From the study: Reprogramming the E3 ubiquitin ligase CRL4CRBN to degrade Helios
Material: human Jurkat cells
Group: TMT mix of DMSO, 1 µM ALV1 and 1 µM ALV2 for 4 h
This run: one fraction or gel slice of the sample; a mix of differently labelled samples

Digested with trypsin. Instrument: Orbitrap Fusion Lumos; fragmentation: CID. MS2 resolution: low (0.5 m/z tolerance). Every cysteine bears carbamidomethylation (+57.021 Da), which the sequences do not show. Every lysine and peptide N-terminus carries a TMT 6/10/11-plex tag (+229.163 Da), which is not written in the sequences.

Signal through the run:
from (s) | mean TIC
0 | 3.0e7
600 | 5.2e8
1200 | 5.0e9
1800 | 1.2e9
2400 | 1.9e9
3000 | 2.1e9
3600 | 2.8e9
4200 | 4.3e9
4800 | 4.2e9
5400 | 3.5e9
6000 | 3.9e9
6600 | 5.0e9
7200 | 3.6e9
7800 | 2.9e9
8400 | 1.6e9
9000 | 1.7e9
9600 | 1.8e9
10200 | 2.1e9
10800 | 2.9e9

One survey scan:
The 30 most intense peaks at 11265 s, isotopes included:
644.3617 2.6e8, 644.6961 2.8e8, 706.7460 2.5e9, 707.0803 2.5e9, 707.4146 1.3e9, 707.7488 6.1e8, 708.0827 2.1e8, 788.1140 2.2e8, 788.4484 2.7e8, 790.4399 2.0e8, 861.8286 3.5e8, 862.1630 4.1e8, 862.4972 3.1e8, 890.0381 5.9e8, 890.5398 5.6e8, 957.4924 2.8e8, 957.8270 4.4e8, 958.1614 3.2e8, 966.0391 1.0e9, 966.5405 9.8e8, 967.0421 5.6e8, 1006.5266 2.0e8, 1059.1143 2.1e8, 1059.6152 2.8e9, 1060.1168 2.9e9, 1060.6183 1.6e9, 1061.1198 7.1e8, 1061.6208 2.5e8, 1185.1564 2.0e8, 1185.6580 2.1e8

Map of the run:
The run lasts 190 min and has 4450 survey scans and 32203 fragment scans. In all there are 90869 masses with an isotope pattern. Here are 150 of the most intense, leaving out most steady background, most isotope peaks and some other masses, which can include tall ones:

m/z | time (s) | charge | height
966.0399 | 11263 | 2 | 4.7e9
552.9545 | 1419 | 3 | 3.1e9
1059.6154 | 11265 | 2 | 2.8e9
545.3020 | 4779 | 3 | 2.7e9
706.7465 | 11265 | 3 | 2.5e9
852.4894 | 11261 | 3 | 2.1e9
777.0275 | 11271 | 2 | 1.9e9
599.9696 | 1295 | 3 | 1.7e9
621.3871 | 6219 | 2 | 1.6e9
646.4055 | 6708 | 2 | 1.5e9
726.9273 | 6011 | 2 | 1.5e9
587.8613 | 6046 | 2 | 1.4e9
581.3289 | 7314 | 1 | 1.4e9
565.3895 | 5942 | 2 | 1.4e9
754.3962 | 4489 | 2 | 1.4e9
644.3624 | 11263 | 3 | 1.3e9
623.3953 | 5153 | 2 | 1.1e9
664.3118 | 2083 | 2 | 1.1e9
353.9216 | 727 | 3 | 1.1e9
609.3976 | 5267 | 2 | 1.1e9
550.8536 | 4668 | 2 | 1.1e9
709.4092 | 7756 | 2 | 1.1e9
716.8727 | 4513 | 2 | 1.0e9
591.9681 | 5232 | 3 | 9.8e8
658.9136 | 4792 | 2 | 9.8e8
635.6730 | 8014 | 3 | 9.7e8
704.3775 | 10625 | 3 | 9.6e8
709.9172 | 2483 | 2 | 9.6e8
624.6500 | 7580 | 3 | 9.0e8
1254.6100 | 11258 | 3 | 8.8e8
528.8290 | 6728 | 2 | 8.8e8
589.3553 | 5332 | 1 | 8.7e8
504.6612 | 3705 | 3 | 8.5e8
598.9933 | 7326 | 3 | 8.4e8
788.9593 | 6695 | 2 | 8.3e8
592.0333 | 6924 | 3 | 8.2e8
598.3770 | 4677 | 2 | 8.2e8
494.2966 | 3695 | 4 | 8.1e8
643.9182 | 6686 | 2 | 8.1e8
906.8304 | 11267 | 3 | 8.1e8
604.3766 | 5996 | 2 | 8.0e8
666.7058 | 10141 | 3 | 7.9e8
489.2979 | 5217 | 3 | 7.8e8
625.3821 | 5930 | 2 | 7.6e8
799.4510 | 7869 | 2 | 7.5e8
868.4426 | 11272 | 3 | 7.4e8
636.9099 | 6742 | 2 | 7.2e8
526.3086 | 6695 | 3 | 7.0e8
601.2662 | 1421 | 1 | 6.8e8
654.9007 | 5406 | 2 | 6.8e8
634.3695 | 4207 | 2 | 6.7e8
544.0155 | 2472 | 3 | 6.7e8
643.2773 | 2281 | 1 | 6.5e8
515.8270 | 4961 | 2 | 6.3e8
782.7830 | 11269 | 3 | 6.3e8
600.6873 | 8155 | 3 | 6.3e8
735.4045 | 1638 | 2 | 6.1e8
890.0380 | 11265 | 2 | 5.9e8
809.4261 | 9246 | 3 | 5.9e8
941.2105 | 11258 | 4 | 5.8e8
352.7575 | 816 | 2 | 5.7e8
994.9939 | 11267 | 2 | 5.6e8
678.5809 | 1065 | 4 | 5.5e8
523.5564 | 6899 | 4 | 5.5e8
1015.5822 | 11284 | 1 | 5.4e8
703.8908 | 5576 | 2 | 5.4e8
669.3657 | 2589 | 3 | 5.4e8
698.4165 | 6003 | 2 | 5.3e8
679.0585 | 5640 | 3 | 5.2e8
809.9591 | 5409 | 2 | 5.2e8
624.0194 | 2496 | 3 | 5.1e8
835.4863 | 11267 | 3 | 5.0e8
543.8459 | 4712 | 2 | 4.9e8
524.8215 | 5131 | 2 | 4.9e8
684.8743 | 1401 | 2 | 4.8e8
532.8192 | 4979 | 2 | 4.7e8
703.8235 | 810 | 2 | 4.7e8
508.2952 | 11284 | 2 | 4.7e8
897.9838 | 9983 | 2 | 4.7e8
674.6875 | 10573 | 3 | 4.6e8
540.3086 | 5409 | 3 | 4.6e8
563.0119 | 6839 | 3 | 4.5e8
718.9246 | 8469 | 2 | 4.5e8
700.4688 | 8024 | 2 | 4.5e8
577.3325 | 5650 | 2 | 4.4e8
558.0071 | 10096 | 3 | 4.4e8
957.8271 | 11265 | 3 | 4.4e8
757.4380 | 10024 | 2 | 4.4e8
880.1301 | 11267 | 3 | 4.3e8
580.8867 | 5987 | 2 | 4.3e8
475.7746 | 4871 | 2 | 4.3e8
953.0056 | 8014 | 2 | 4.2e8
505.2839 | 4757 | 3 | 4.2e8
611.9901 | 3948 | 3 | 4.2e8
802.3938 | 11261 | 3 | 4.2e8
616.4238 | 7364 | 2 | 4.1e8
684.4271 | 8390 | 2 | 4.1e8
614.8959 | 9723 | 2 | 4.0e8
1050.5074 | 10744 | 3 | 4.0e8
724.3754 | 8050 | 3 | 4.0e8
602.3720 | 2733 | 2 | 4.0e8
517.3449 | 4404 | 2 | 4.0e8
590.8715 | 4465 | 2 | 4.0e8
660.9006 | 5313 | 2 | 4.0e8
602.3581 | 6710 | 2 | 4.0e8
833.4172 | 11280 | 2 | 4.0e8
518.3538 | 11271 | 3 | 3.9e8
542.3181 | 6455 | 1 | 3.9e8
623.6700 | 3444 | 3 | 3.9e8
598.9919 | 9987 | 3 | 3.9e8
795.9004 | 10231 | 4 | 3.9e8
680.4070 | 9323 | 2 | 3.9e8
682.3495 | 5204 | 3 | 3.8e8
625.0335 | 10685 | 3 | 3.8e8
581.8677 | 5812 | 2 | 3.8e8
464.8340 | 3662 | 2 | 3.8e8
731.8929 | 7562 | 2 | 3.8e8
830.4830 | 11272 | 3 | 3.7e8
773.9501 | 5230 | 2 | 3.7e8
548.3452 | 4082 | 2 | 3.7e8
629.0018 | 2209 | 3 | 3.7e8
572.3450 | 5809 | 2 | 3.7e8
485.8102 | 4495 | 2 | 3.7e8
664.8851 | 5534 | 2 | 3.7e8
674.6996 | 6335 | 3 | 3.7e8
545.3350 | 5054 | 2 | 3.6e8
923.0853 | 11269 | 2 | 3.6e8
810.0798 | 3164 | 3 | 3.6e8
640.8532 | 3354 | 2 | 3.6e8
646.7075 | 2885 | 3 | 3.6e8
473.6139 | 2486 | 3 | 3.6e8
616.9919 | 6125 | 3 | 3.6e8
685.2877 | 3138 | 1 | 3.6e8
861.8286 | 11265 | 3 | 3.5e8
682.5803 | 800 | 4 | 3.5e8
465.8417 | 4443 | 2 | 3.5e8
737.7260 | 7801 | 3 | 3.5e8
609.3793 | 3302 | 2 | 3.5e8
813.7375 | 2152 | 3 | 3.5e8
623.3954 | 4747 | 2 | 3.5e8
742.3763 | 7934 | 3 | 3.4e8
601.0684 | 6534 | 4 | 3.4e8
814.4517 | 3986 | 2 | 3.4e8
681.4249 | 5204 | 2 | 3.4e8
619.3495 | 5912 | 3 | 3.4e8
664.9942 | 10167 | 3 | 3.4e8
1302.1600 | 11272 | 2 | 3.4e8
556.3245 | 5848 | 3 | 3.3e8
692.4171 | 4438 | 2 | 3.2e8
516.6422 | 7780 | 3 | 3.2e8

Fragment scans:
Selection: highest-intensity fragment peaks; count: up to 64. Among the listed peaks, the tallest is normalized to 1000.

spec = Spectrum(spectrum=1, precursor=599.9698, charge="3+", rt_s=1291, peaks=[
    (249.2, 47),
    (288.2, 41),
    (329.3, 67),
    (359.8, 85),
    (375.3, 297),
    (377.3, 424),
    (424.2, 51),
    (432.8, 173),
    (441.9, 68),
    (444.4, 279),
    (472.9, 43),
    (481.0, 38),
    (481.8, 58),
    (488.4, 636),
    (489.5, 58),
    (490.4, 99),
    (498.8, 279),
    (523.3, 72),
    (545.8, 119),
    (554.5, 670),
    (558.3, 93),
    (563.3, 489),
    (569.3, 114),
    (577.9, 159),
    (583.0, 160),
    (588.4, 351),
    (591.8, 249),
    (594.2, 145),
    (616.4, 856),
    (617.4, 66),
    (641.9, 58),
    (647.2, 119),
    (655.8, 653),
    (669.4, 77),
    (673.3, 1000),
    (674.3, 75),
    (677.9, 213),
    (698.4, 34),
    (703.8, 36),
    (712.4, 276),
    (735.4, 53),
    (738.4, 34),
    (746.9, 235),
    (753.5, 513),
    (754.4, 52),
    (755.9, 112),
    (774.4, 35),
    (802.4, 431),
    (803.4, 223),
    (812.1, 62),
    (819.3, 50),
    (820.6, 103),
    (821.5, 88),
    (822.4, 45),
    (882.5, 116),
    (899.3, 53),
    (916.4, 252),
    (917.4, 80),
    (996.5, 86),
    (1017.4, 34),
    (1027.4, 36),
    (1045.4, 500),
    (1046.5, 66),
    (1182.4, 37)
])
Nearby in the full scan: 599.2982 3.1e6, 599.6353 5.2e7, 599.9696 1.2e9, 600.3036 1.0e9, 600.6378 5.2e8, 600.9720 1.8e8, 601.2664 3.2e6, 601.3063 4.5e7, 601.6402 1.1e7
Peak labels:
288.2 → y2+ +LR
375.3 → y3+ +S
488.4 → y4+ +L
616.4 → y5+ +Q
753.5 → y6+ +H
377.3 → y6++
882.5 → y7+ +E
441.9 → y7++
996.5 → y8+ +N
498.8 → y8++
563.3 → y9++ +E
677.9 → y11++ +ND
329.3 → b1+ +V
444.4 → b2+ +D
558.3 → b3+ +N
673.3 → b4+ +D
802.4 → b5+ +E
916.4 → b6+ +N
1045.4 → b7+ +E
523.3 → b7++
1182.4 → b8+ +H
591.8 → b8++
655.8 → b9++ +Q
712.4 → b10++ +L
755.9 → b11++ +S
432.8 → y7-H2O++
1027.4 → b7-H2O+
583.0 → b8-H2O++
746.9 → b11-H2O++
774.4 → a5+
594.2 → precursor-H2O+++
489.5 → y4+ isotope
617.4 → y5+ isotope
674.3 → b4+ isotope
754.4 → y6+ isotope
803.4 → b5+ isotope
917.4 → b6+ isotope
1046.5 → b7+ isotope
Likeliest peptide: VDNDENEHQLSLR
Match confidence: 0.99
Source protein: Nucleophosmin (NPM1, P06748)

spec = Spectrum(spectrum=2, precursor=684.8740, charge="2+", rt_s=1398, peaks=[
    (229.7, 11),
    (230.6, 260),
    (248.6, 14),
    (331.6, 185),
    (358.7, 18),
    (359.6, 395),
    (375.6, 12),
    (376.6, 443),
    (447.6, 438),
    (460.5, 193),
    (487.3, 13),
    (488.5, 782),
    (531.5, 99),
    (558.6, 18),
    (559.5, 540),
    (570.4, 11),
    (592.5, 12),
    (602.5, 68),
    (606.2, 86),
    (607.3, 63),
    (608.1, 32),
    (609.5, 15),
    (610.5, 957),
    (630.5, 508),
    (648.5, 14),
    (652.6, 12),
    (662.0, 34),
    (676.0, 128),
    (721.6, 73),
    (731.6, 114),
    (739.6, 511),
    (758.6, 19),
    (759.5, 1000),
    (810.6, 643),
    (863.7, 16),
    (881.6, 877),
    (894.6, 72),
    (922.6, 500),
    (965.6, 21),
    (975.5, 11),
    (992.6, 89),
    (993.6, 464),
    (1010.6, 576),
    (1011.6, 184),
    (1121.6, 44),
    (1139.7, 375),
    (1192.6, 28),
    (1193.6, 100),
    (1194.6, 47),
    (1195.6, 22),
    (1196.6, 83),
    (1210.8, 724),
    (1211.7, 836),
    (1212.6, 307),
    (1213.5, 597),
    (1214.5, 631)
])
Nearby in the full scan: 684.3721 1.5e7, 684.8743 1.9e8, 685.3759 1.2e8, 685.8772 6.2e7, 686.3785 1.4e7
Peak labels:
376.6 → y1+ +K
447.6 → y2+ +A
610.5 → y3+ +Y
739.6 → y4+ +E
810.6 → y5+ +A
881.6 → y6+ +A
1010.6 → y7+ +E
488.5 → b2+ +EE
559.5 → b3+ +A
630.5 → b4+ +A
759.5 → b5+ +E
922.6 → b6+ +Y
993.6 → b7+ +A
592.5 → y3-H2O+
721.6 → y4-H2O+
863.7 → y6-H2O+
992.6 → y7-H2O+
460.5 → a2+
531.5 → a3+
602.5 → a4+
731.6 → a5+
894.6 → a6+
965.6 → a7+
676.0 → precursor-H2O++
1011.6 → y7+ isotope
Likeliest peptide: EEAAEYAK
Match confidence: 0.99
Source protein: Small ribosomal subunit protein eS6 (RPS6, P62753)

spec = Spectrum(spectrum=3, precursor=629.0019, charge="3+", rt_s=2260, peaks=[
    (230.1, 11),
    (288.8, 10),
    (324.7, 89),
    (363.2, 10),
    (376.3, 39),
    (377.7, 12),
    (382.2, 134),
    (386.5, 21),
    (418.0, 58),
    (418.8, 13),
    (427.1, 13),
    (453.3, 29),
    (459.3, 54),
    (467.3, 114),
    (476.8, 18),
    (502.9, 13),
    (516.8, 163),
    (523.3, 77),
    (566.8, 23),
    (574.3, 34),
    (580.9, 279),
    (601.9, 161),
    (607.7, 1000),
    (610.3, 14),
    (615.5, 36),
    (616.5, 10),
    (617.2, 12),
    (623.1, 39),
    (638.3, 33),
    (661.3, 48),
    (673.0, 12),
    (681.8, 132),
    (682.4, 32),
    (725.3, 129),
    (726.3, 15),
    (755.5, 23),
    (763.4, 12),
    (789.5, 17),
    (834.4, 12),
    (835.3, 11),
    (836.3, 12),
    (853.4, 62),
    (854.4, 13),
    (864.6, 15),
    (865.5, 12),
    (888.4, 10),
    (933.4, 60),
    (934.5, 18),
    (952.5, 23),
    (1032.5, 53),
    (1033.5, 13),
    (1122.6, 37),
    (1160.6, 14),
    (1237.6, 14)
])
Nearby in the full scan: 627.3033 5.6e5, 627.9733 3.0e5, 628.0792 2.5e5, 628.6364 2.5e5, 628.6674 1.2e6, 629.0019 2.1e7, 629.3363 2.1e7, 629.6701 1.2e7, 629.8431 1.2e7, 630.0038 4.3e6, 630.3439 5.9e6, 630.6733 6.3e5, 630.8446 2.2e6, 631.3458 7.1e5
Peak labels:
376.3 → y1+ +K
523.3 → y2+ +M(+15.99)
638.3 → y3+ +D
725.3 → y4+ +S
853.4 → y5+ +Q
952.5 → y6+ +V
1122.6 → y8+ +AV
1237.6 → y9+ +D
324.7 → b3++ +RFD
382.2 → b4++ +D
933.4 → b6+ +AV
467.3 → b6++
1032.5 → b7+ +V
516.8 → b7++
1160.6 → b8+ +Q
580.9 → b8++
681.8 → b10++ +SD
755.5 → b11++ +M(+15.99)
615.5 → b9-H2O++
623.1 → precursor-H2O+++
726.3 → y4+ isotope
854.4 → y5+ isotope
934.5 → b6+ isotope
1033.5 → b7+ isotope
Likeliest peptide: RFDDAVVQSDM(+15.99)K
Match confidence: 0.99
Source protein: Heat shock cognate 71 kDa protein (HSPA8, P11142)

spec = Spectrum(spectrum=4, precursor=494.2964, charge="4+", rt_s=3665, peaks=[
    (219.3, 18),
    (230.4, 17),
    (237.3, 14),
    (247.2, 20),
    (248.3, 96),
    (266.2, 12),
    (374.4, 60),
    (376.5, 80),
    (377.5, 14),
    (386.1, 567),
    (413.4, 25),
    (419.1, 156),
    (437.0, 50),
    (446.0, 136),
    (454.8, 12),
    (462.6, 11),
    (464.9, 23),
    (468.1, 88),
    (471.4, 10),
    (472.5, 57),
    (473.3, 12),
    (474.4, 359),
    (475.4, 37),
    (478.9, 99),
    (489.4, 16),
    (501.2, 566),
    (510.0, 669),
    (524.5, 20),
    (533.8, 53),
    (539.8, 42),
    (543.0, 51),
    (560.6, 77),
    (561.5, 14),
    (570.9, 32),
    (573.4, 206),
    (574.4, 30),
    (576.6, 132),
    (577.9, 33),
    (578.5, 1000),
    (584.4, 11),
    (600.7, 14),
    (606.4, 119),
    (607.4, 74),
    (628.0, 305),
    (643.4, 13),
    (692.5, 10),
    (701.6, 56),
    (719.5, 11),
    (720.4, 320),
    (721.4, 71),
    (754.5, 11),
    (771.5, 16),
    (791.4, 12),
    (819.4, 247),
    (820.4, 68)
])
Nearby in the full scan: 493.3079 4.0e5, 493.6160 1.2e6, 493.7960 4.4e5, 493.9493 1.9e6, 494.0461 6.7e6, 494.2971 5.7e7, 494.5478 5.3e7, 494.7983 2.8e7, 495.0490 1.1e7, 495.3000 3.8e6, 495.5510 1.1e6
Peak labels:
446.0 → y8++
510.0 → y9++ +Q
386.1 → b1+ +R
501.2 → b2+ +N(+0.98)
478.9 → b6++
Likeliest peptide: RN(+0.98)PRTTQHPLALLAR
Match confidence: 0.25
Lower-ranked matches: R(+0.98)NPRTTQHPLALLAR - 0.15
Same sequence; the site is what is uncertain.
Source protein: Serine/threonine-protein kinase TAO2 (TAOK2, Q9UL54), if the peptide is right

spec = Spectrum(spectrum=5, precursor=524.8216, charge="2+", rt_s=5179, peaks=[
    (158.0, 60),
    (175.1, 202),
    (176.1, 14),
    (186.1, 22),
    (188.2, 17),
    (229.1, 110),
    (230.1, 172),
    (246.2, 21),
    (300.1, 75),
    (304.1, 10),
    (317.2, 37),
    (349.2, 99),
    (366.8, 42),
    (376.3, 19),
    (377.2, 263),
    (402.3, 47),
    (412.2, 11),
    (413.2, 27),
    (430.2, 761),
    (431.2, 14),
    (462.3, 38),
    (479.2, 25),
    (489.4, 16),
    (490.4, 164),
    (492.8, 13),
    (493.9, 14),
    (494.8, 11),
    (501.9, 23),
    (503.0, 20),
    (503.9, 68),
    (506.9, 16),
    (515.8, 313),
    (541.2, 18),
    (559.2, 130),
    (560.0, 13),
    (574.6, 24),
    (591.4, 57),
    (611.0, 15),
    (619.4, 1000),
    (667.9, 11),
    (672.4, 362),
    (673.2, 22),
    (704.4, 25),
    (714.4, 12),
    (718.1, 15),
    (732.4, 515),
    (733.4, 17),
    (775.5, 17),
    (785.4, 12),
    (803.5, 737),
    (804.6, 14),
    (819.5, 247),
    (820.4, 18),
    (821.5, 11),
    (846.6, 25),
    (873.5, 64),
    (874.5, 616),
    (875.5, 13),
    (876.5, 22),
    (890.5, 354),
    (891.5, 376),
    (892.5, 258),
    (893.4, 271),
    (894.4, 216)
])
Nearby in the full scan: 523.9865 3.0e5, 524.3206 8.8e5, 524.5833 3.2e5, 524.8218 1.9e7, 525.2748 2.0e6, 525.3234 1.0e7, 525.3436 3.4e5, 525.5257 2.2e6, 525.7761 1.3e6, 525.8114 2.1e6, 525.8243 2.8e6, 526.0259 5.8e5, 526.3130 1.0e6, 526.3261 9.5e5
Peak labels:
175.1 → y1+ +R
246.2 → y2+ +A
317.2 → y3+ +A
430.2 → y4+ +I
559.2 → y5+ +E
672.4 → y6+ +I
377.2 → b1+ +F
490.4 → b2+ +I
619.4 → b3+ +E
732.4 → b4+ +I
803.5 → b5+ +A
874.5 → b6+ +A
158.0 → y1-NH3+
229.1 → y2-NH3+
300.1 → y3-NH3+
413.2 → y4-NH3+
349.2 → a1+
462.3 → a2+
591.4 → a3+
704.4 → a4+
846.6 → a6+
515.8 → precursor-H2O++
431.2 → y4+ isotope
673.2 → y6+ isotope
733.4 → b4+ isotope
804.6 → b5+ isotope
875.5 → b6+ isotope
Likeliest peptide: FIEIAAR
Match confidence: 0.99
Source protein: Heterogeneous nuclear ribonucleoprotein U (HNRNPU, Q00839)

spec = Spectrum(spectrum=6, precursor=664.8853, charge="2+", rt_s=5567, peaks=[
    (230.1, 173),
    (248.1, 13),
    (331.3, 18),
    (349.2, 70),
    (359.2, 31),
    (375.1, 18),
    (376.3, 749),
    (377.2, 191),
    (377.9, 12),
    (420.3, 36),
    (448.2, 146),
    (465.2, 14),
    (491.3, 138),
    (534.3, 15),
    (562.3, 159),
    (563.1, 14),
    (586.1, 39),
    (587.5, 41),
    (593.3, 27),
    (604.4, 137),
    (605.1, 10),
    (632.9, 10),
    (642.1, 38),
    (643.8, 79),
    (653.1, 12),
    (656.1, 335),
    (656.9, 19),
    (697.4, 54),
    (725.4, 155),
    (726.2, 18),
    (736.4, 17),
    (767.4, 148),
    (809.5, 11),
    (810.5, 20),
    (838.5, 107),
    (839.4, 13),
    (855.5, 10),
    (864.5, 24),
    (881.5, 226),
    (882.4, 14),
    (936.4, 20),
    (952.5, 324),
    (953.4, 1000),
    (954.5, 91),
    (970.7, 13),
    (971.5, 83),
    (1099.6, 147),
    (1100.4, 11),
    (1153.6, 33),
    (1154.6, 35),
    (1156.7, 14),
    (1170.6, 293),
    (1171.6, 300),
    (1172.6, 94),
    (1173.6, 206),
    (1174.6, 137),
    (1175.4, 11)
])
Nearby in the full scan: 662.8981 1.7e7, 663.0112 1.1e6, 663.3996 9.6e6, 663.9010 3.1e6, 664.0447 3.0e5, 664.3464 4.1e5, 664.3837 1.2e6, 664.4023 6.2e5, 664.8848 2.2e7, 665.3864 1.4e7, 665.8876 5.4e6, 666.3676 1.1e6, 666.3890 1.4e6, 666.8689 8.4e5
Peak labels:
376.3 → y1+ +K
491.3 → y2+ +D
604.4 → y3+ +I
767.4 → y4+ +Y
881.5 → y5+ +N
952.5 → y6+ +A
377.2 → b1+ +F
448.2 → b2+ +A
562.3 → b3+ +N
725.4 → b4+ +Y
838.5 → b5+ +I
953.4 → b6+ +D
359.2 → y1-NH3+
587.5 → y3-NH3+
864.5 → y5-NH3+
349.2 → a1+
420.3 → a2+
697.4 → a4+
810.5 → a5+
656.1 → precursor-H2O++
563.1 → b3+ isotope
726.2 → b4+ isotope
839.4 → b5+ isotope
882.4 → y5+ isotope
954.5 → b6+ isotope
Likeliest peptide: FANYIDK
Match confidence: 0.99
Source protein: Vimentin (VIM, P08670)

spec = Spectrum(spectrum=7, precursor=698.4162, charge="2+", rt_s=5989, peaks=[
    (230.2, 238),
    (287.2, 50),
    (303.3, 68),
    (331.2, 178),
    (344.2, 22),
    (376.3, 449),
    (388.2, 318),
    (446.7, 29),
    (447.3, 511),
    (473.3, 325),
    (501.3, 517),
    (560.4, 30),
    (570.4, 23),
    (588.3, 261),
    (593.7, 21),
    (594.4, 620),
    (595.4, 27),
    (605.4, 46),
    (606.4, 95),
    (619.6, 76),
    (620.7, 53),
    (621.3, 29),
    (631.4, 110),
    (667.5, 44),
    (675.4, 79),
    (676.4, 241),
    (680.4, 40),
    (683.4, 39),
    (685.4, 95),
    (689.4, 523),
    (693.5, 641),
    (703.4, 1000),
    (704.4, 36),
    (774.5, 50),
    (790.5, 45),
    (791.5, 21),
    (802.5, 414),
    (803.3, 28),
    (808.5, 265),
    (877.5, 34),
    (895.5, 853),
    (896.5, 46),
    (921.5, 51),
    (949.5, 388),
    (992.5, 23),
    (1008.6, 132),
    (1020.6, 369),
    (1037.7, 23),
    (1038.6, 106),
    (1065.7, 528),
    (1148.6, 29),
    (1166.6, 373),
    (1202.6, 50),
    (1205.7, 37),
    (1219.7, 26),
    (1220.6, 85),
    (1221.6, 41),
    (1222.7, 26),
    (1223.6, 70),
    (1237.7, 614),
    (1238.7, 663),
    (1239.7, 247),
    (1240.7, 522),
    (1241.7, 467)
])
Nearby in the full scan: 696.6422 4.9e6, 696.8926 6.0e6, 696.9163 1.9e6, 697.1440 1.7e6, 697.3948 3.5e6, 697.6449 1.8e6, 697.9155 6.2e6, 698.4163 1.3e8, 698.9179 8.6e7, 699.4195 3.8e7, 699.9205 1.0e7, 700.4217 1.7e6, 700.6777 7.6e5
Peak labels:
376.3 → y1+ +K
447.3 → y2+ +A
594.4 → y3+ +F
693.5 → y4+ +V
808.5 → y5+ +D
895.5 → y6+ +S
1008.6 → y7+ +I
1065.7 → y8+ +G
331.2 → b1+ +T
388.2 → b2+ +G
501.3 → b3+ +I
588.3 → b4+ +S
703.4 → b5+ +D
802.5 → b6+ +V
949.5 → b7+ +F
1020.6 → b8+ +A
676.4 → y4-NH3+
790.5 → y5-H2O+
877.5 → y6-H2O+
570.4 → b4-H2O+
685.4 → b5-H2O+
303.3 → a1+
473.3 → a3+
560.4 → a4+
774.5 → a6+
921.5 → a7+
992.5 → a8+
689.4 → precursor-H2O++
595.4 → y3+ isotope
704.4 → b5+ isotope
803.3 → b6+ isotope
896.5 → y6+ isotope
Likeliest peptide: TGISDVFAK
Match confidence: 0.99
Source protein: Nucleolin (NCL, P19338)

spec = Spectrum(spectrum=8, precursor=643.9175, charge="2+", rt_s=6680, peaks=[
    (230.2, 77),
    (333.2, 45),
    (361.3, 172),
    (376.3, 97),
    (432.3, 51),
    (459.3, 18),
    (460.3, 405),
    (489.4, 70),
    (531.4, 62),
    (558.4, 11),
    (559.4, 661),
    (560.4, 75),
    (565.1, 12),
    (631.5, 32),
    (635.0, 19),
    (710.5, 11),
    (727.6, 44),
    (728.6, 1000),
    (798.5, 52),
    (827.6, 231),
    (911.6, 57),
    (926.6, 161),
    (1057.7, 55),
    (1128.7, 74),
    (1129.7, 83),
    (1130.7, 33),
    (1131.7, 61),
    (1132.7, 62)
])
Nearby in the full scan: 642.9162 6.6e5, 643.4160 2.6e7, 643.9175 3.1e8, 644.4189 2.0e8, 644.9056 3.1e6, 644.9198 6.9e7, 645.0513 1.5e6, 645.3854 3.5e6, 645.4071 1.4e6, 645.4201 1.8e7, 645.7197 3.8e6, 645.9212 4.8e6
Peak labels:
376.3 → y1+ +K
489.4 → y2+ +L
631.5 → y4+ +AA
728.6 → y5+ +P
827.6 → y6+ +V
926.6 → y7+ +V
361.3 → b1+ +M
460.3 → b2+ +V
559.4 → b3+ +V
727.6 → b5+ +PA
798.5 → b6+ +A
911.6 → b7+ +L
333.2 → a1+
432.3 → a2+
531.4 → a3+
Likeliest peptide: MVVPAALK
Match confidence: 0.99
Source protein: Large ribosomal subunit protein uL13 (RPL13A, P40429) (or a close relative)

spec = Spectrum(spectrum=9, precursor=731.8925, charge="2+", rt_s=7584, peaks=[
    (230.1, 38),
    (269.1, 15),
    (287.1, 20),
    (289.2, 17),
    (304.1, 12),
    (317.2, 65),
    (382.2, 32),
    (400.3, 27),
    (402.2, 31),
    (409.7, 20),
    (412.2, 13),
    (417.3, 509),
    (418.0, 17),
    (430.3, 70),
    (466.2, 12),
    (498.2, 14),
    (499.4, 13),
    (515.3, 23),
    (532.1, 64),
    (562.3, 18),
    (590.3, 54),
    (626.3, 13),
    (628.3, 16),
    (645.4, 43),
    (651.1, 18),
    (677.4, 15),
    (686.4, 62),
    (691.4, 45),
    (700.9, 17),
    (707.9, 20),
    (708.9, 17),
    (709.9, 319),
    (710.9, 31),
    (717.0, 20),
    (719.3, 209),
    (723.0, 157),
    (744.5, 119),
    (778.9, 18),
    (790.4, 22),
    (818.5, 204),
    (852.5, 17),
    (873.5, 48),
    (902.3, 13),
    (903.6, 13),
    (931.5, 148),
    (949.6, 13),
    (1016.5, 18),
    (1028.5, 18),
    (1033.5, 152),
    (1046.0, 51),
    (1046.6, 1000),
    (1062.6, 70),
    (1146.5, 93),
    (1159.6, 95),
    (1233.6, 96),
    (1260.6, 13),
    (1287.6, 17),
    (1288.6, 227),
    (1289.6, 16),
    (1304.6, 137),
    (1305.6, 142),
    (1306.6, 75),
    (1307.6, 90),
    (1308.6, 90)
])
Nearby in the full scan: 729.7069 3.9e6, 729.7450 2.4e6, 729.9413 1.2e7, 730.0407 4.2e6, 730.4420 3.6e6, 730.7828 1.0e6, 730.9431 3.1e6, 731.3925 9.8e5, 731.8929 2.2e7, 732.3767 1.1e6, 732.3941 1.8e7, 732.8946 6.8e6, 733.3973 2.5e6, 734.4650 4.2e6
Peak labels:
417.3 → y3+ +LER
532.1 → y4+ +D
645.4 → y5+ +L
744.5 → y6+ +V
873.5 → y7+ +E
1033.5 → y8+ +C
1146.5 → y9+ +I
317.2 → b1+ +S
430.3 → b2+ +I
590.3 → b3+ +C
719.3 → b4+ +E
818.5 → b5+ +V
931.5 → b6+ +L
1046.6 → b7+ +D
1159.6 → b8+ +L
1288.6 → b9+ +E
400.3 → y3-NH3+
515.3 → y4-NH3+
402.2 → a2+
691.4 → a4+
790.4 → a5+
723.0 → precursor-H2O++
1289.6 → b9+ isotope
Likeliest peptide: SICEVLDLER
Match confidence: 0.99
Source protein: Protein DEK (DEK, P35659)

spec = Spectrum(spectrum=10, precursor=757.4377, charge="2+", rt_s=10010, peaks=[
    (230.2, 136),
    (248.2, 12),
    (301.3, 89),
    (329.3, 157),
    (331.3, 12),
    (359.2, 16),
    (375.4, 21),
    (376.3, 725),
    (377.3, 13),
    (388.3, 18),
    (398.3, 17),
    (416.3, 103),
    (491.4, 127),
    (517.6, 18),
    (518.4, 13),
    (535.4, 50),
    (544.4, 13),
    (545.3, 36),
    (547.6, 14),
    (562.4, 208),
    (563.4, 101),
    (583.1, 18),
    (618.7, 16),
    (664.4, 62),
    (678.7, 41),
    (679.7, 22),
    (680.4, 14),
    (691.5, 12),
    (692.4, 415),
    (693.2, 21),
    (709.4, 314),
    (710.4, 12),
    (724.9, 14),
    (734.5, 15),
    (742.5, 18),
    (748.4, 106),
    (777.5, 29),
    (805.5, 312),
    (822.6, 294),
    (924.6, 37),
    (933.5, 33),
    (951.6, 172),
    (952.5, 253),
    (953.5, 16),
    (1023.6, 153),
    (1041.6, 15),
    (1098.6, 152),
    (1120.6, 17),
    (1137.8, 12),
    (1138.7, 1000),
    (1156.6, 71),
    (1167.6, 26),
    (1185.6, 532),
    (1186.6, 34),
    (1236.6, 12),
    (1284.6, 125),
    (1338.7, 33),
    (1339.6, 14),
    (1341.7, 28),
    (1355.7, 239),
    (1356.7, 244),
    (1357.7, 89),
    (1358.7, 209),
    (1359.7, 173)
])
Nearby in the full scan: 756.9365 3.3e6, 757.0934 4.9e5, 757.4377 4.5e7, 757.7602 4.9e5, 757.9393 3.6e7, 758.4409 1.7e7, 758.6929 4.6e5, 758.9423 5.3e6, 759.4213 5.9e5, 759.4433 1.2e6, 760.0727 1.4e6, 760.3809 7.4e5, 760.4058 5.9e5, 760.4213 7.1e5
Peak labels:
376.3 → y1+ +K
491.4 → y2+ +D
562.4 → y3+ +A
709.4 → y4+ +F
822.6 → y5+ +L
951.6 → y6+ +E
1098.6 → y7+ +F
1185.6 → y8+ +S
329.3 → b1+ +V
416.3 → b2+ +S
563.4 → b3+ +F
692.4 → b4+ +E
805.5 → b5+ +L
952.5 → b6+ +F
1023.6 → b7+ +A
1138.7 → b8+ +D
933.5 → y6-H2O+
1167.6 → y8-H2O+
398.3 → b2-H2O+
301.3 → a1+
388.3 → a2+
535.4 → a3+
664.4 → a4+
777.5 → a5+
924.6 → a6+
748.4 → precursor-H2O++
377.3 → y1+ isotope
693.2 → b4+ isotope
710.4 → y4+ isotope
953.5 → b6+ isotope
1186.6 → y8+ isotope
Likeliest peptide: VSFELFADK
Match confidence: 0.99
Source protein: Peptidyl-prolyl cis-trans isomerase A (PPIA, P62937)

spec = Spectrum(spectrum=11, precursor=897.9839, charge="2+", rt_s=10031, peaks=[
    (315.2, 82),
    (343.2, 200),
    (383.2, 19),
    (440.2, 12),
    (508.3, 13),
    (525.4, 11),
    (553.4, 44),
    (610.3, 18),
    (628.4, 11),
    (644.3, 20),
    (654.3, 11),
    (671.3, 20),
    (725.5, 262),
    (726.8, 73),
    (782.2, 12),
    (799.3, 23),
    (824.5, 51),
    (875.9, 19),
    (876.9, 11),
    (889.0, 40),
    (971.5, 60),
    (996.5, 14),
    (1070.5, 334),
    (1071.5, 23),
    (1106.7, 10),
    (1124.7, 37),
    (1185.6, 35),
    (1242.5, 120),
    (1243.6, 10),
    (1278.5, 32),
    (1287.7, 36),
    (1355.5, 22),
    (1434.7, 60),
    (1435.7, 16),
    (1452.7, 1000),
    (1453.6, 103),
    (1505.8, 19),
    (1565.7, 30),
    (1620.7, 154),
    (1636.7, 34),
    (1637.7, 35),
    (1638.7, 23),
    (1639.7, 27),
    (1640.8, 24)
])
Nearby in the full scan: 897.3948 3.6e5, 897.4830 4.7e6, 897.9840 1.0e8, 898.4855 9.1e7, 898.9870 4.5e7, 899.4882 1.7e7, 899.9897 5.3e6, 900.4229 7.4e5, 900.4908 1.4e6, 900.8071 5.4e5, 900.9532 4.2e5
Peak labels:
508.3 → y4+
671.3 → y5+ +Y
799.3 → y6+ +Q
971.5 → y8+ +AT
1070.5 → y9+ +V
1185.6 → y10+ +D
1242.5 → y11+ +G
1355.5 → y12+ +I
1452.7 → y13+ +P
726.8 → y13++
343.2 → b1+ +L
553.4 → b3+ +PI
725.5 → b5+ +GD
824.5 → b6+ +V
996.5 → b8+ +AT
1124.7 → b9+ +Q
1287.7 → b10+ +Y
1505.8 → b12+ +FA
1620.7 → b13+ +D
654.3 → y5-NH3+
1106.7 → b9-H2O+
315.2 → a1+
525.4 → a3+
889.0 → precursor-H2O++
1071.5 → y9+ isotope
1243.6 → y11+ isotope
1453.6 → y13+ isotope
Likeliest peptide: LPIGDVATQYFADR
Match confidence: 0.99
Source protein: T-complex protein 1 subunit eta (CCT7, Q99832)

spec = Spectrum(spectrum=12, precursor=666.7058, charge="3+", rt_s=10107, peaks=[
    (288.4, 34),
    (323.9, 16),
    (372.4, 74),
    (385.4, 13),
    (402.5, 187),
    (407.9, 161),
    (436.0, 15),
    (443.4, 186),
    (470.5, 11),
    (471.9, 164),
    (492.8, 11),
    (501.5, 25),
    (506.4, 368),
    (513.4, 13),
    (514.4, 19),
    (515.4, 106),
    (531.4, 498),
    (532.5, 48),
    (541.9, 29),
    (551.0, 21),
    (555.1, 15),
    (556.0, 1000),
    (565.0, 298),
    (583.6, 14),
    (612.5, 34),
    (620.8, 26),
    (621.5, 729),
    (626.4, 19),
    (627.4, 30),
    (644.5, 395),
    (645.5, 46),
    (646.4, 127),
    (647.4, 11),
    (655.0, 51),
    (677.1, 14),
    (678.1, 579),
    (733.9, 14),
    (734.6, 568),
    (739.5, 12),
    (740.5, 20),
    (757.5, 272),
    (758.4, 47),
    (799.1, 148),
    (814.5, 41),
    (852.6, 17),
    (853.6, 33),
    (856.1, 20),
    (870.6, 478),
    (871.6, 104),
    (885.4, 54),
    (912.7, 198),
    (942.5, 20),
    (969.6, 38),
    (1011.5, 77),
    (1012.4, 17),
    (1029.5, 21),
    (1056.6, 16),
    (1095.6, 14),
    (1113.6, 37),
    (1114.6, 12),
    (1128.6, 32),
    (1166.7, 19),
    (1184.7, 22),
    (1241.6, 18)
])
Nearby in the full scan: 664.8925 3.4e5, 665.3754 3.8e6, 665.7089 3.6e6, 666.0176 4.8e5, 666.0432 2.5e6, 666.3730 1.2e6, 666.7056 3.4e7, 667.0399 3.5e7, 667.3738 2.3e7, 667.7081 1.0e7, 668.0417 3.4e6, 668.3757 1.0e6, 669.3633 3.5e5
Peak labels:
288.4 → y2+ +LR
402.5 → y3+ +N
531.4 → y4+ +E
644.5 → y5+ +L
757.5 → y6+ +L
870.6 → y7+ +I
969.6 → y8+ +V
1113.6 → y10+ +GS
1184.7 → y11+ +A
646.4 → b4+
814.5 → b6+ +PA
407.9 → b6++
885.4 → b7+ +A
942.5 → b8+ +G
471.9 → b8++
1029.5 → b9+ +S
515.4 → b9++
1128.6 → b10+ +V
565.0 → b10++
621.5 → b11++ +I
678.1 → b12++ +L
734.6 → b13++ +L
799.1 → b14++ +E
912.7 → b16++ +NL
627.4 → y5-NH3+
740.5 → y6-NH3+
853.6 → y7-NH3+
506.4 → b9-H2O++
556.0 → b10-H2O++
612.5 → b11-H2O++
443.4 → b2-H2O+ or b7++
645.5 → y5+ isotope
647.4 → b4+ isotope
758.4 → y6+ isotope
871.6 → y7+ isotope
1114.6 → y10+ isotope
Likeliest peptide: ACANPAAGSVILLENLR
Match confidence: 0.99
Source protein: Phosphoglycerate kinase 1 (PGK1, P00558)

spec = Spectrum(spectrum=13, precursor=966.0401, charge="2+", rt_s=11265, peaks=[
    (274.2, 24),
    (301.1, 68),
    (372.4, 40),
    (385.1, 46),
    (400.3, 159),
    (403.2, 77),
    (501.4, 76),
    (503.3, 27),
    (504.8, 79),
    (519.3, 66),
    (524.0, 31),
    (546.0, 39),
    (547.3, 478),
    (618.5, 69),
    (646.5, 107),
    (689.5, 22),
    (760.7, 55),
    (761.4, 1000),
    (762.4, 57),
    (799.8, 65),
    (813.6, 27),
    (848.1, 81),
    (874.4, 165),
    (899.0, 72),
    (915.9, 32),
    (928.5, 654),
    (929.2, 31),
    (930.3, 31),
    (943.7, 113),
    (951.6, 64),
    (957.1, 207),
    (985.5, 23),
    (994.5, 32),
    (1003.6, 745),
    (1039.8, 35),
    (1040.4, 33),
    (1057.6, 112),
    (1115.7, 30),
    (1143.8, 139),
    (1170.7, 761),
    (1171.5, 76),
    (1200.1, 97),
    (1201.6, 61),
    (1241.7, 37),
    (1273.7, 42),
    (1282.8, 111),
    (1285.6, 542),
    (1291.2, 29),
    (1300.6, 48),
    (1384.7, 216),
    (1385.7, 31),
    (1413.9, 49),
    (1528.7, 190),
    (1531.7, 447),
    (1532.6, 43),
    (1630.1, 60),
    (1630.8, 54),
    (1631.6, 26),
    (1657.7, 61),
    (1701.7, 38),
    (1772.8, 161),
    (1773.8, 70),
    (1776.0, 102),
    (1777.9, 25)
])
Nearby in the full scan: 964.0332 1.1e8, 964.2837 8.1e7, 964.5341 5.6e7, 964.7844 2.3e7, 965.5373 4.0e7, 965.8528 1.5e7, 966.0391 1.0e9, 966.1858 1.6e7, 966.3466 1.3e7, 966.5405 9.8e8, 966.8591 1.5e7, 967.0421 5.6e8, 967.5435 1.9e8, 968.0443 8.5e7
Peak labels:
274.2 → y2+ +VR
403.2 → y3+ +E
928.5 → y8+
1057.6 → y9+ +E
1170.7 → y10+ +L
1285.6 → y11+ +D
1384.7 → y12+ +V
1531.7 → y13+ +F
1630.8 → y14+ +V
301.1 → b1+ +A
400.3 → b2+ +V
547.3 → b3+ +F
646.5 → b4+ +V
761.4 → b5+ +D
874.4 → b6+ +L
1003.6 → b7+ +E
1201.6 → b9+ +PT
1300.6 → b10+ +V
1413.9 → b11+ +I
1528.7 → b12+ +D
1657.7 → b13+ +E
385.1 → y3-H2O+
501.4 → y4-NH3+
813.6 → y7-H2O+
1040.4 → y9-NH3+
985.5 → b7-H2O+
1282.8 → b10-H2O+
372.4 → a2+
519.3 → a3+
618.5 → a4+
957.1 → precursor-H2O++
762.4 → b5+ isotope
1171.5 → y10+ isotope
1385.7 → y12+ isotope
1532.6 → y13+ isotope
1631.6 → y14+ isotope
Likeliest peptide: AVFVDLEPTVIDEVR
Match confidence: 0.99
Source protein: Tubulin alpha-1B chain (TUBA1B, P68363) (or a close relative)

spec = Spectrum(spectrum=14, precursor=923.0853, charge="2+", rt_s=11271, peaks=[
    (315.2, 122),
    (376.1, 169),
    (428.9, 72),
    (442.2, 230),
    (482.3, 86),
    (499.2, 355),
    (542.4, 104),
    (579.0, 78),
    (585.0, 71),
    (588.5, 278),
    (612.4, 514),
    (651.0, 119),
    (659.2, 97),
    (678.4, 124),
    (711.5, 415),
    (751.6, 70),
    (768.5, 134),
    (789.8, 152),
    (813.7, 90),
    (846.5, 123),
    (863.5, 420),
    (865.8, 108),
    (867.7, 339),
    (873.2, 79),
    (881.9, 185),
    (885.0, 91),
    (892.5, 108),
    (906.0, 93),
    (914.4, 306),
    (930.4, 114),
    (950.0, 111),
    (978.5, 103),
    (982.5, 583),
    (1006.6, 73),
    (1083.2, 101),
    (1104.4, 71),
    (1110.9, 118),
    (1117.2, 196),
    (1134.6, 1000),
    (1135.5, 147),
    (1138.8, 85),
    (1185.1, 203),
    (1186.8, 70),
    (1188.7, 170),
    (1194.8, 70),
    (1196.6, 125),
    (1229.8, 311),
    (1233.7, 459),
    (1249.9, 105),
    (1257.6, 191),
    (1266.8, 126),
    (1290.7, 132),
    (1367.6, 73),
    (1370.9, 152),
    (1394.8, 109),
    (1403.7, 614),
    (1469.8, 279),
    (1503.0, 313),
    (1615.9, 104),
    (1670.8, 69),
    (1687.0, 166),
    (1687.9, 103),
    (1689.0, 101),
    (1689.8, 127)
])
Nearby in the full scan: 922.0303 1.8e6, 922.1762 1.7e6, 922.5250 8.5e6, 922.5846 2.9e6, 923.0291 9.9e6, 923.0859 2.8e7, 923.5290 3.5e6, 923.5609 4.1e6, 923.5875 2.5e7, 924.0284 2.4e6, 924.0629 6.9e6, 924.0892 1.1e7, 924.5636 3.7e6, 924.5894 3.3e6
Peak labels:
376.1 → y1+ +K
588.5 → y3+ +LV
863.5 → y5+ +QF
978.5 → y6+ +D
1134.6 → y8+ +GV
1233.7 → y9+ +V
1403.7 → y11+ +GL
1503.0 → y12+ +V
442.2 → b2+ +IV
499.2 → b3+ +G
612.4 → b4+ +L
711.5 → b5+ +V
768.5 → b6+ +G
867.7 → b7+ +V
982.5 → b8+ +D
1257.6 → b10+ +QF
1370.9 → b11+ +L
1469.8 → b12+ +V
846.5 → y5-NH3+
482.3 → b3-NH3+
315.2 → a1+
914.4 → precursor-H2O++
1135.5 → y8+ isotope
Likeliest peptide: IVGLVGVDQFLVK
Match confidence: 0.99
Source protein: Elongation factor 2 (EEF2, P13639)

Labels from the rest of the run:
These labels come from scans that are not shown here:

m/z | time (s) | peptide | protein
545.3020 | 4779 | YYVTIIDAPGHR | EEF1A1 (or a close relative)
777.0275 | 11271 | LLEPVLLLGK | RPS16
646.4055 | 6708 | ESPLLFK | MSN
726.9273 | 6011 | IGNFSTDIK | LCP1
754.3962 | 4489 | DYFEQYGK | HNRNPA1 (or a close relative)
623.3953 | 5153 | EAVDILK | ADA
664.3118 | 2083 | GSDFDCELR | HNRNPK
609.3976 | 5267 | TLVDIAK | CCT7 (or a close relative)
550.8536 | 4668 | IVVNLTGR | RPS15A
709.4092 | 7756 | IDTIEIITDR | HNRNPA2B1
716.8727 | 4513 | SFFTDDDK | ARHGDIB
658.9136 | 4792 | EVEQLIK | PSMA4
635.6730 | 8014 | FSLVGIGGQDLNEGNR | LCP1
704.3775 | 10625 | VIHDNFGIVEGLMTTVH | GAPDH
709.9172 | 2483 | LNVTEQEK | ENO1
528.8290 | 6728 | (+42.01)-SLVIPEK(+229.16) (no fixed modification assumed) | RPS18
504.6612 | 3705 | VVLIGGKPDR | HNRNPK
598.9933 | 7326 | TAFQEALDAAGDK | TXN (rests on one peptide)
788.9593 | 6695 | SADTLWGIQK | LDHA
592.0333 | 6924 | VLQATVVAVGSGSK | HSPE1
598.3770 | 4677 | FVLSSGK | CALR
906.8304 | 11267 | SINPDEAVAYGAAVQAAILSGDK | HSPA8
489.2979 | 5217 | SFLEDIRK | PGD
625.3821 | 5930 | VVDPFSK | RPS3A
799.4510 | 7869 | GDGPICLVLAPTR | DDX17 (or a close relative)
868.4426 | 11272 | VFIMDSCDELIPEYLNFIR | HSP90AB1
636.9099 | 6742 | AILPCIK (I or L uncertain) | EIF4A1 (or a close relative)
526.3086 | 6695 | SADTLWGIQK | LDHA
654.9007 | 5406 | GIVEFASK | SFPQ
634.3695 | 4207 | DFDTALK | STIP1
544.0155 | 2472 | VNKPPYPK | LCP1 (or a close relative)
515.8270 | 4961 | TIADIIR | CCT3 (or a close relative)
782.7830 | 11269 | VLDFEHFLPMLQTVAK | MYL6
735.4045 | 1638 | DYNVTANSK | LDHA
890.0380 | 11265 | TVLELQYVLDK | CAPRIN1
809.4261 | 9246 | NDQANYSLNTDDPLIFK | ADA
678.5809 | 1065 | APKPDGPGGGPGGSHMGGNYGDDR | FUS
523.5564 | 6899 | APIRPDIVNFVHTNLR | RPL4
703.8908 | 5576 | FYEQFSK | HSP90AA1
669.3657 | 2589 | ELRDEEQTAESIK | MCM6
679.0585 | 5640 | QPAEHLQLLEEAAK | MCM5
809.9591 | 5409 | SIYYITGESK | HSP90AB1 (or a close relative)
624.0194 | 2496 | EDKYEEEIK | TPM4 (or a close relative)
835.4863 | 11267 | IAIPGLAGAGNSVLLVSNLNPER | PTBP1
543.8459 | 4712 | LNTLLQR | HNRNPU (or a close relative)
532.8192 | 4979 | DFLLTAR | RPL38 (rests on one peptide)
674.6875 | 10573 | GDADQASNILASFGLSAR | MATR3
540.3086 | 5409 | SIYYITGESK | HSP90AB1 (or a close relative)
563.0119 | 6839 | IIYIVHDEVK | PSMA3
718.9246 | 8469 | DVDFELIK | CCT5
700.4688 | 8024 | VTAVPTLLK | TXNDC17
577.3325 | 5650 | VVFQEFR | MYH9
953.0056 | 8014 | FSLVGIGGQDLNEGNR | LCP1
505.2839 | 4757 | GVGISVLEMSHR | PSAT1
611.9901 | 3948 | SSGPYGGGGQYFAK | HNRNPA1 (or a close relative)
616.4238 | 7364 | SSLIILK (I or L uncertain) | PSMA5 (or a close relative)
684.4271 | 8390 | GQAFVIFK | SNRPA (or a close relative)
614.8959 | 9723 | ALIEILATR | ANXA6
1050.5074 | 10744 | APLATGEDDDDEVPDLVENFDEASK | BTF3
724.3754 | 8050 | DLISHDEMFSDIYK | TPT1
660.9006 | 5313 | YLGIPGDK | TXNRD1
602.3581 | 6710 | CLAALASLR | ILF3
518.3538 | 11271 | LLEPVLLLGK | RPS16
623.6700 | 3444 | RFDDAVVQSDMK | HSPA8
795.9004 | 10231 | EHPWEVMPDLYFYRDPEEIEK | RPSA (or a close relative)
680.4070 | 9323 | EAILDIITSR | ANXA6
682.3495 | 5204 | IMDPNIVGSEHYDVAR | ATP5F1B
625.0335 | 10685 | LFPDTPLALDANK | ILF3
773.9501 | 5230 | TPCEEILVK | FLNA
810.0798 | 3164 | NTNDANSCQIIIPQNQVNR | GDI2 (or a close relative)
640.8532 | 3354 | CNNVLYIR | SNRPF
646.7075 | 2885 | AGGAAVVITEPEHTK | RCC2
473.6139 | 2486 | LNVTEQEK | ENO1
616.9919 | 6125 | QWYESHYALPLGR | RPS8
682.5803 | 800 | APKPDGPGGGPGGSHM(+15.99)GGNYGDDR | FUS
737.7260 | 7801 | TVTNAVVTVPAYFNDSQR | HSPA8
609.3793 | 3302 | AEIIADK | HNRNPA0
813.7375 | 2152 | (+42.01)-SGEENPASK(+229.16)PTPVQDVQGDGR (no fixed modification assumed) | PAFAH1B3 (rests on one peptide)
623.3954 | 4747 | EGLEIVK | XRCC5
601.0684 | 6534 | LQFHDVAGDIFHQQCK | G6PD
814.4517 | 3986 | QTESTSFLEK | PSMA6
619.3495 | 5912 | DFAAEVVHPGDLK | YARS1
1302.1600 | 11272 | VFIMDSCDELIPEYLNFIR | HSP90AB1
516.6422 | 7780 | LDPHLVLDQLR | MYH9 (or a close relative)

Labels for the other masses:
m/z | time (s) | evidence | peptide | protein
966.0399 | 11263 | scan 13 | AVFVDLEPTVIDEVR | TUBA1B (or a close relative)
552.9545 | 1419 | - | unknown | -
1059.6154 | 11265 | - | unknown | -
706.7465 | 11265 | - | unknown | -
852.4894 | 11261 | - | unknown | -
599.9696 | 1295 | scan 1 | VDNDENEHQLSLR | NPM1
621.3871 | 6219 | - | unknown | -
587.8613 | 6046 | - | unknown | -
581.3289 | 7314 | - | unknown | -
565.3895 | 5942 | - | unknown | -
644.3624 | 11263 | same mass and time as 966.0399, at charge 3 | AVFVDLEPTVIDEVR | TUBA1B (or a close relative)
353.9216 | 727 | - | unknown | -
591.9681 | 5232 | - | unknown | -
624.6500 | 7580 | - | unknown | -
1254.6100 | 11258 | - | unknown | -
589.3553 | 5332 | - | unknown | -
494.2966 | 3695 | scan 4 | RN(+0.98)PRTTQHPLALLAR (only a guess) | TAOK2, if the peptide is right
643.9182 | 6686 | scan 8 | MVVPAALK | RPL13A (or a close relative)
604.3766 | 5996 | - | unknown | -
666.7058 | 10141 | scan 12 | ACANPAAGSVILLENLR | PGK1
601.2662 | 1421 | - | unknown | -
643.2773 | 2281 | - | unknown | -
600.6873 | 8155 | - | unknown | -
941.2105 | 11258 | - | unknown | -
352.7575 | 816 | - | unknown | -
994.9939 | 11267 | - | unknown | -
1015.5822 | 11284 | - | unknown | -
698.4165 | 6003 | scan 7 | TGISDVFAK | NCL
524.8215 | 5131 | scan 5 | FIEIAAR | HNRNPU
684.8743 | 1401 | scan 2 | EEAAEYAK | RPS6
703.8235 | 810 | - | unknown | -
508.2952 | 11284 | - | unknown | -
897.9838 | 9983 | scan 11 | LPIGDVATQYFADR | CCT7
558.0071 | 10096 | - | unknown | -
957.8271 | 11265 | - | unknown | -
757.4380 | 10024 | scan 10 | VSFELFADK | PPIA
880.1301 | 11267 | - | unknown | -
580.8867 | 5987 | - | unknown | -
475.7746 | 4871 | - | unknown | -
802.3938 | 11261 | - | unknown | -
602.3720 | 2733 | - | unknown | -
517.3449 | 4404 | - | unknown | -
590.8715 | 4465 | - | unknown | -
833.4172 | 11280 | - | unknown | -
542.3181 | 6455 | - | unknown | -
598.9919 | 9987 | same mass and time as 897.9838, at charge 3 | LPIGDVATQYFADR | CCT7
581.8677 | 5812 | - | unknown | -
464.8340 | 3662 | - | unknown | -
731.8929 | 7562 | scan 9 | SICEVLDLER | DEK
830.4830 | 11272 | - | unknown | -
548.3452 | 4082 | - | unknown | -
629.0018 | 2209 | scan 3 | RFDDAVVQSDM(+15.99)K | HSPA8
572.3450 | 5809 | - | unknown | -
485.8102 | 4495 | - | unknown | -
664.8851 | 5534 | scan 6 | FANYIDK | VIM
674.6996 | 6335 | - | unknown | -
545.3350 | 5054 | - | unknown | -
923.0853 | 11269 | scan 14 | IVGLVGVDQFLVK | EEF2
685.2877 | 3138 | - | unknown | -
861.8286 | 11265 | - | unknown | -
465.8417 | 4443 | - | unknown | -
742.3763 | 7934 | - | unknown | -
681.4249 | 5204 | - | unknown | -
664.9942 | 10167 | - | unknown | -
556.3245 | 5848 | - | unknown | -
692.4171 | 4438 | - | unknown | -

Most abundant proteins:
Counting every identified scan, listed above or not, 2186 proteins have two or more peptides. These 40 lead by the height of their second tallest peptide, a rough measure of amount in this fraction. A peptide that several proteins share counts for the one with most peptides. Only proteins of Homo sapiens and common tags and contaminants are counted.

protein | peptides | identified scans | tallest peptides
Moesin (MSN, P26038) | 13 | 32 | 1.5e9 1.1e9 2.4e8
Heterogeneous nuclear ribonucleoprotein K (HNRNPK, P61978) | 8 | 18 | 1.1e9 8.5e8 1.2e7
Plastin-2 (LCP1, P13796) | 20 | 48 | 1.5e9 6.7e8 4.2e8
Glyceraldehyde-3-phosphate dehydrogenase (GAPDH, P04406) | 22 | 102 | 9.6e8 6.6e8 1.4e8
L-lactate dehydrogenase A chain (LDHA, P00338) | 10 | 20 | 8.3e8 6.1e8 1.9e8
Adenosine deaminase (ADA, P00813) | 14 | 35 | 1.1e9 5.9e8 2.9e8
Heat shock protein HSP 90-alpha (HSP90AA1, P07900) | 10 | 22 | 9.1e8 5.4e8 1.8e7
Nucleolin (NCL, P19338) | 8 | 15 | 5.5e8 5.3e8 1.5e8
Heterogeneous nuclear ribonucleoprotein U (HNRNPU, Q00839) | 10 | 14 | 4.9e8 4.9e8 3.0e8
Heat shock cognate 71 kDa protein (HSPA8, P11142) | 27 | 77 | 8.1e8 4.7e8 3.9e8
T-complex protein 1 subunit eta (CCT7, Q99832) | 9 | 17 | 1.1e9 4.7e8 2.2e7
Pyruvate kinase PKM (PKM, P14618) | 14 | 25 | 1.7e9 4.5e8 1.2e8
Myosin-9 (MYH9, P35579) | 23 | 38 | 7.0e8 4.4e8 3.2e8
Heterogeneous nuclear ribonucleoprotein A1 (HNRNPA1, P09651) (or a close relative) | 11 | 22 | 1.4e9 4.2e8 1.6e8
Annexin A6 (ANXA6, P08133) | 9 | 13 | 4.0e8 3.9e8 2.0e8
Interleukin enhancer-binding factor 3 (ILF3, Q12906) | 13 | 17 | 4.0e8 3.8e8 5.3e7
Heat shock protein HSP 90-beta (HSP90AB1, P08238) | 33 | 58 | 5.2e8 3.4e8 2.5e8
T-complex protein 1 subunit epsilon (CCT5, P48643) | 10 | 19 | 4.5e8 3.1e8 3.1e7
Polypyrimidine tract-binding protein 1 (PTBP1, P26599) | 7 | 14 | 5.0e8 3.0e8 2.9e8
Heat shock 70 kDa protein 4 (HSPA4, P34932) | 10 | 31 | 2.9e8 2.7e8 9.8e6
Small ribosomal subunit protein uS13 (RPS18, P62269) | 3 | 4 | 8.8e8 2.6e8 4.0e5
Coronin-1A (CORO1A, P31146) | 9 | 12 | 9.3e8 2.5e8 1.9e8
Bifunctional purine biosynthesis protein ATIC (ATIC, P31939) | 7 | 12 | 2.8e8 2.5e8 4.5e7
Ubiquitin-like modifier-activating enzyme 1 (UBA1, P22314) | 11 | 15 | 2.8e8 2.4e8 1.9e8
Core histone macro-H2A.1 (MACROH2A1, O75367) | 6 | 14 | 2.6e8 2.4e8 1.3e8
Tubulin alpha-1B chain (TUBA1B, P68363) (or a close relative) | 17 | 34 | 4.7e9 2.3e8 1.2e8
Clathrin heavy chain 1 (CLTC, Q00610) | 17 | 23 | 2.9e8 2.3e8 1.3e8
6-phosphogluconate dehydrogenase, decarboxylating (PGD, P52209) | 7 | 9 | 7.8e8 2.3e8 1.8e7
Poly [ADP-ribose] polymerase 1 (PARP1, P09874) | 11 | 30 | 2.3e8 2.2e8 1.4e8
Probable ATP-dependent RNA helicase DDX17 (DDX17, Q92841) | 13 | 18 | 7.5e8 2.2e8 1.1e8
Stress-induced-phosphoprotein 1 (STIP1, P31948) | 9 | 23 | 6.7e8 2.1e8 7.9e7
Heterogeneous nuclear ribonucleoprotein Q (SYNCRIP, O60506) | 7 | 27 | 2.8e8 2.0e8 9.7e7
Tropomyosin alpha-4 chain (TPM4, P67936) | 4 | 8 | 5.1e8 2.0e8 3.5e6
DNA replication licensing factor MCM6 (MCM6, Q14566) | 10 | 15 | 5.4e8 1.9e8 8.0e7
Proteasome subunit alpha type-6 (PSMA6, P60900) | 4 | 8 | 3.4e8 1.9e8 2.7e7
Endoplasmin (HSP90B1, P14625) | 7 | 20 | 2.3e8 1.8e8 1.1e8
T-complex protein 1 subunit alpha (TCP1, P17987) | 5 | 59 | 2.0e8 1.7e8 3.3e6
Thioredoxin reductase 1, cytoplasmic (TXNRD1, Q16881) | 4 | 6 | 4.0e8 1.7e8 2.4e7
Protein DEK (DEK, P35659) | 3 | 5 | 3.8e8 1.7e8 1.5e6
Filamin-A (FLNA, P21333) | 19 | 27 | 3.7e8 1.6e8 1.5e8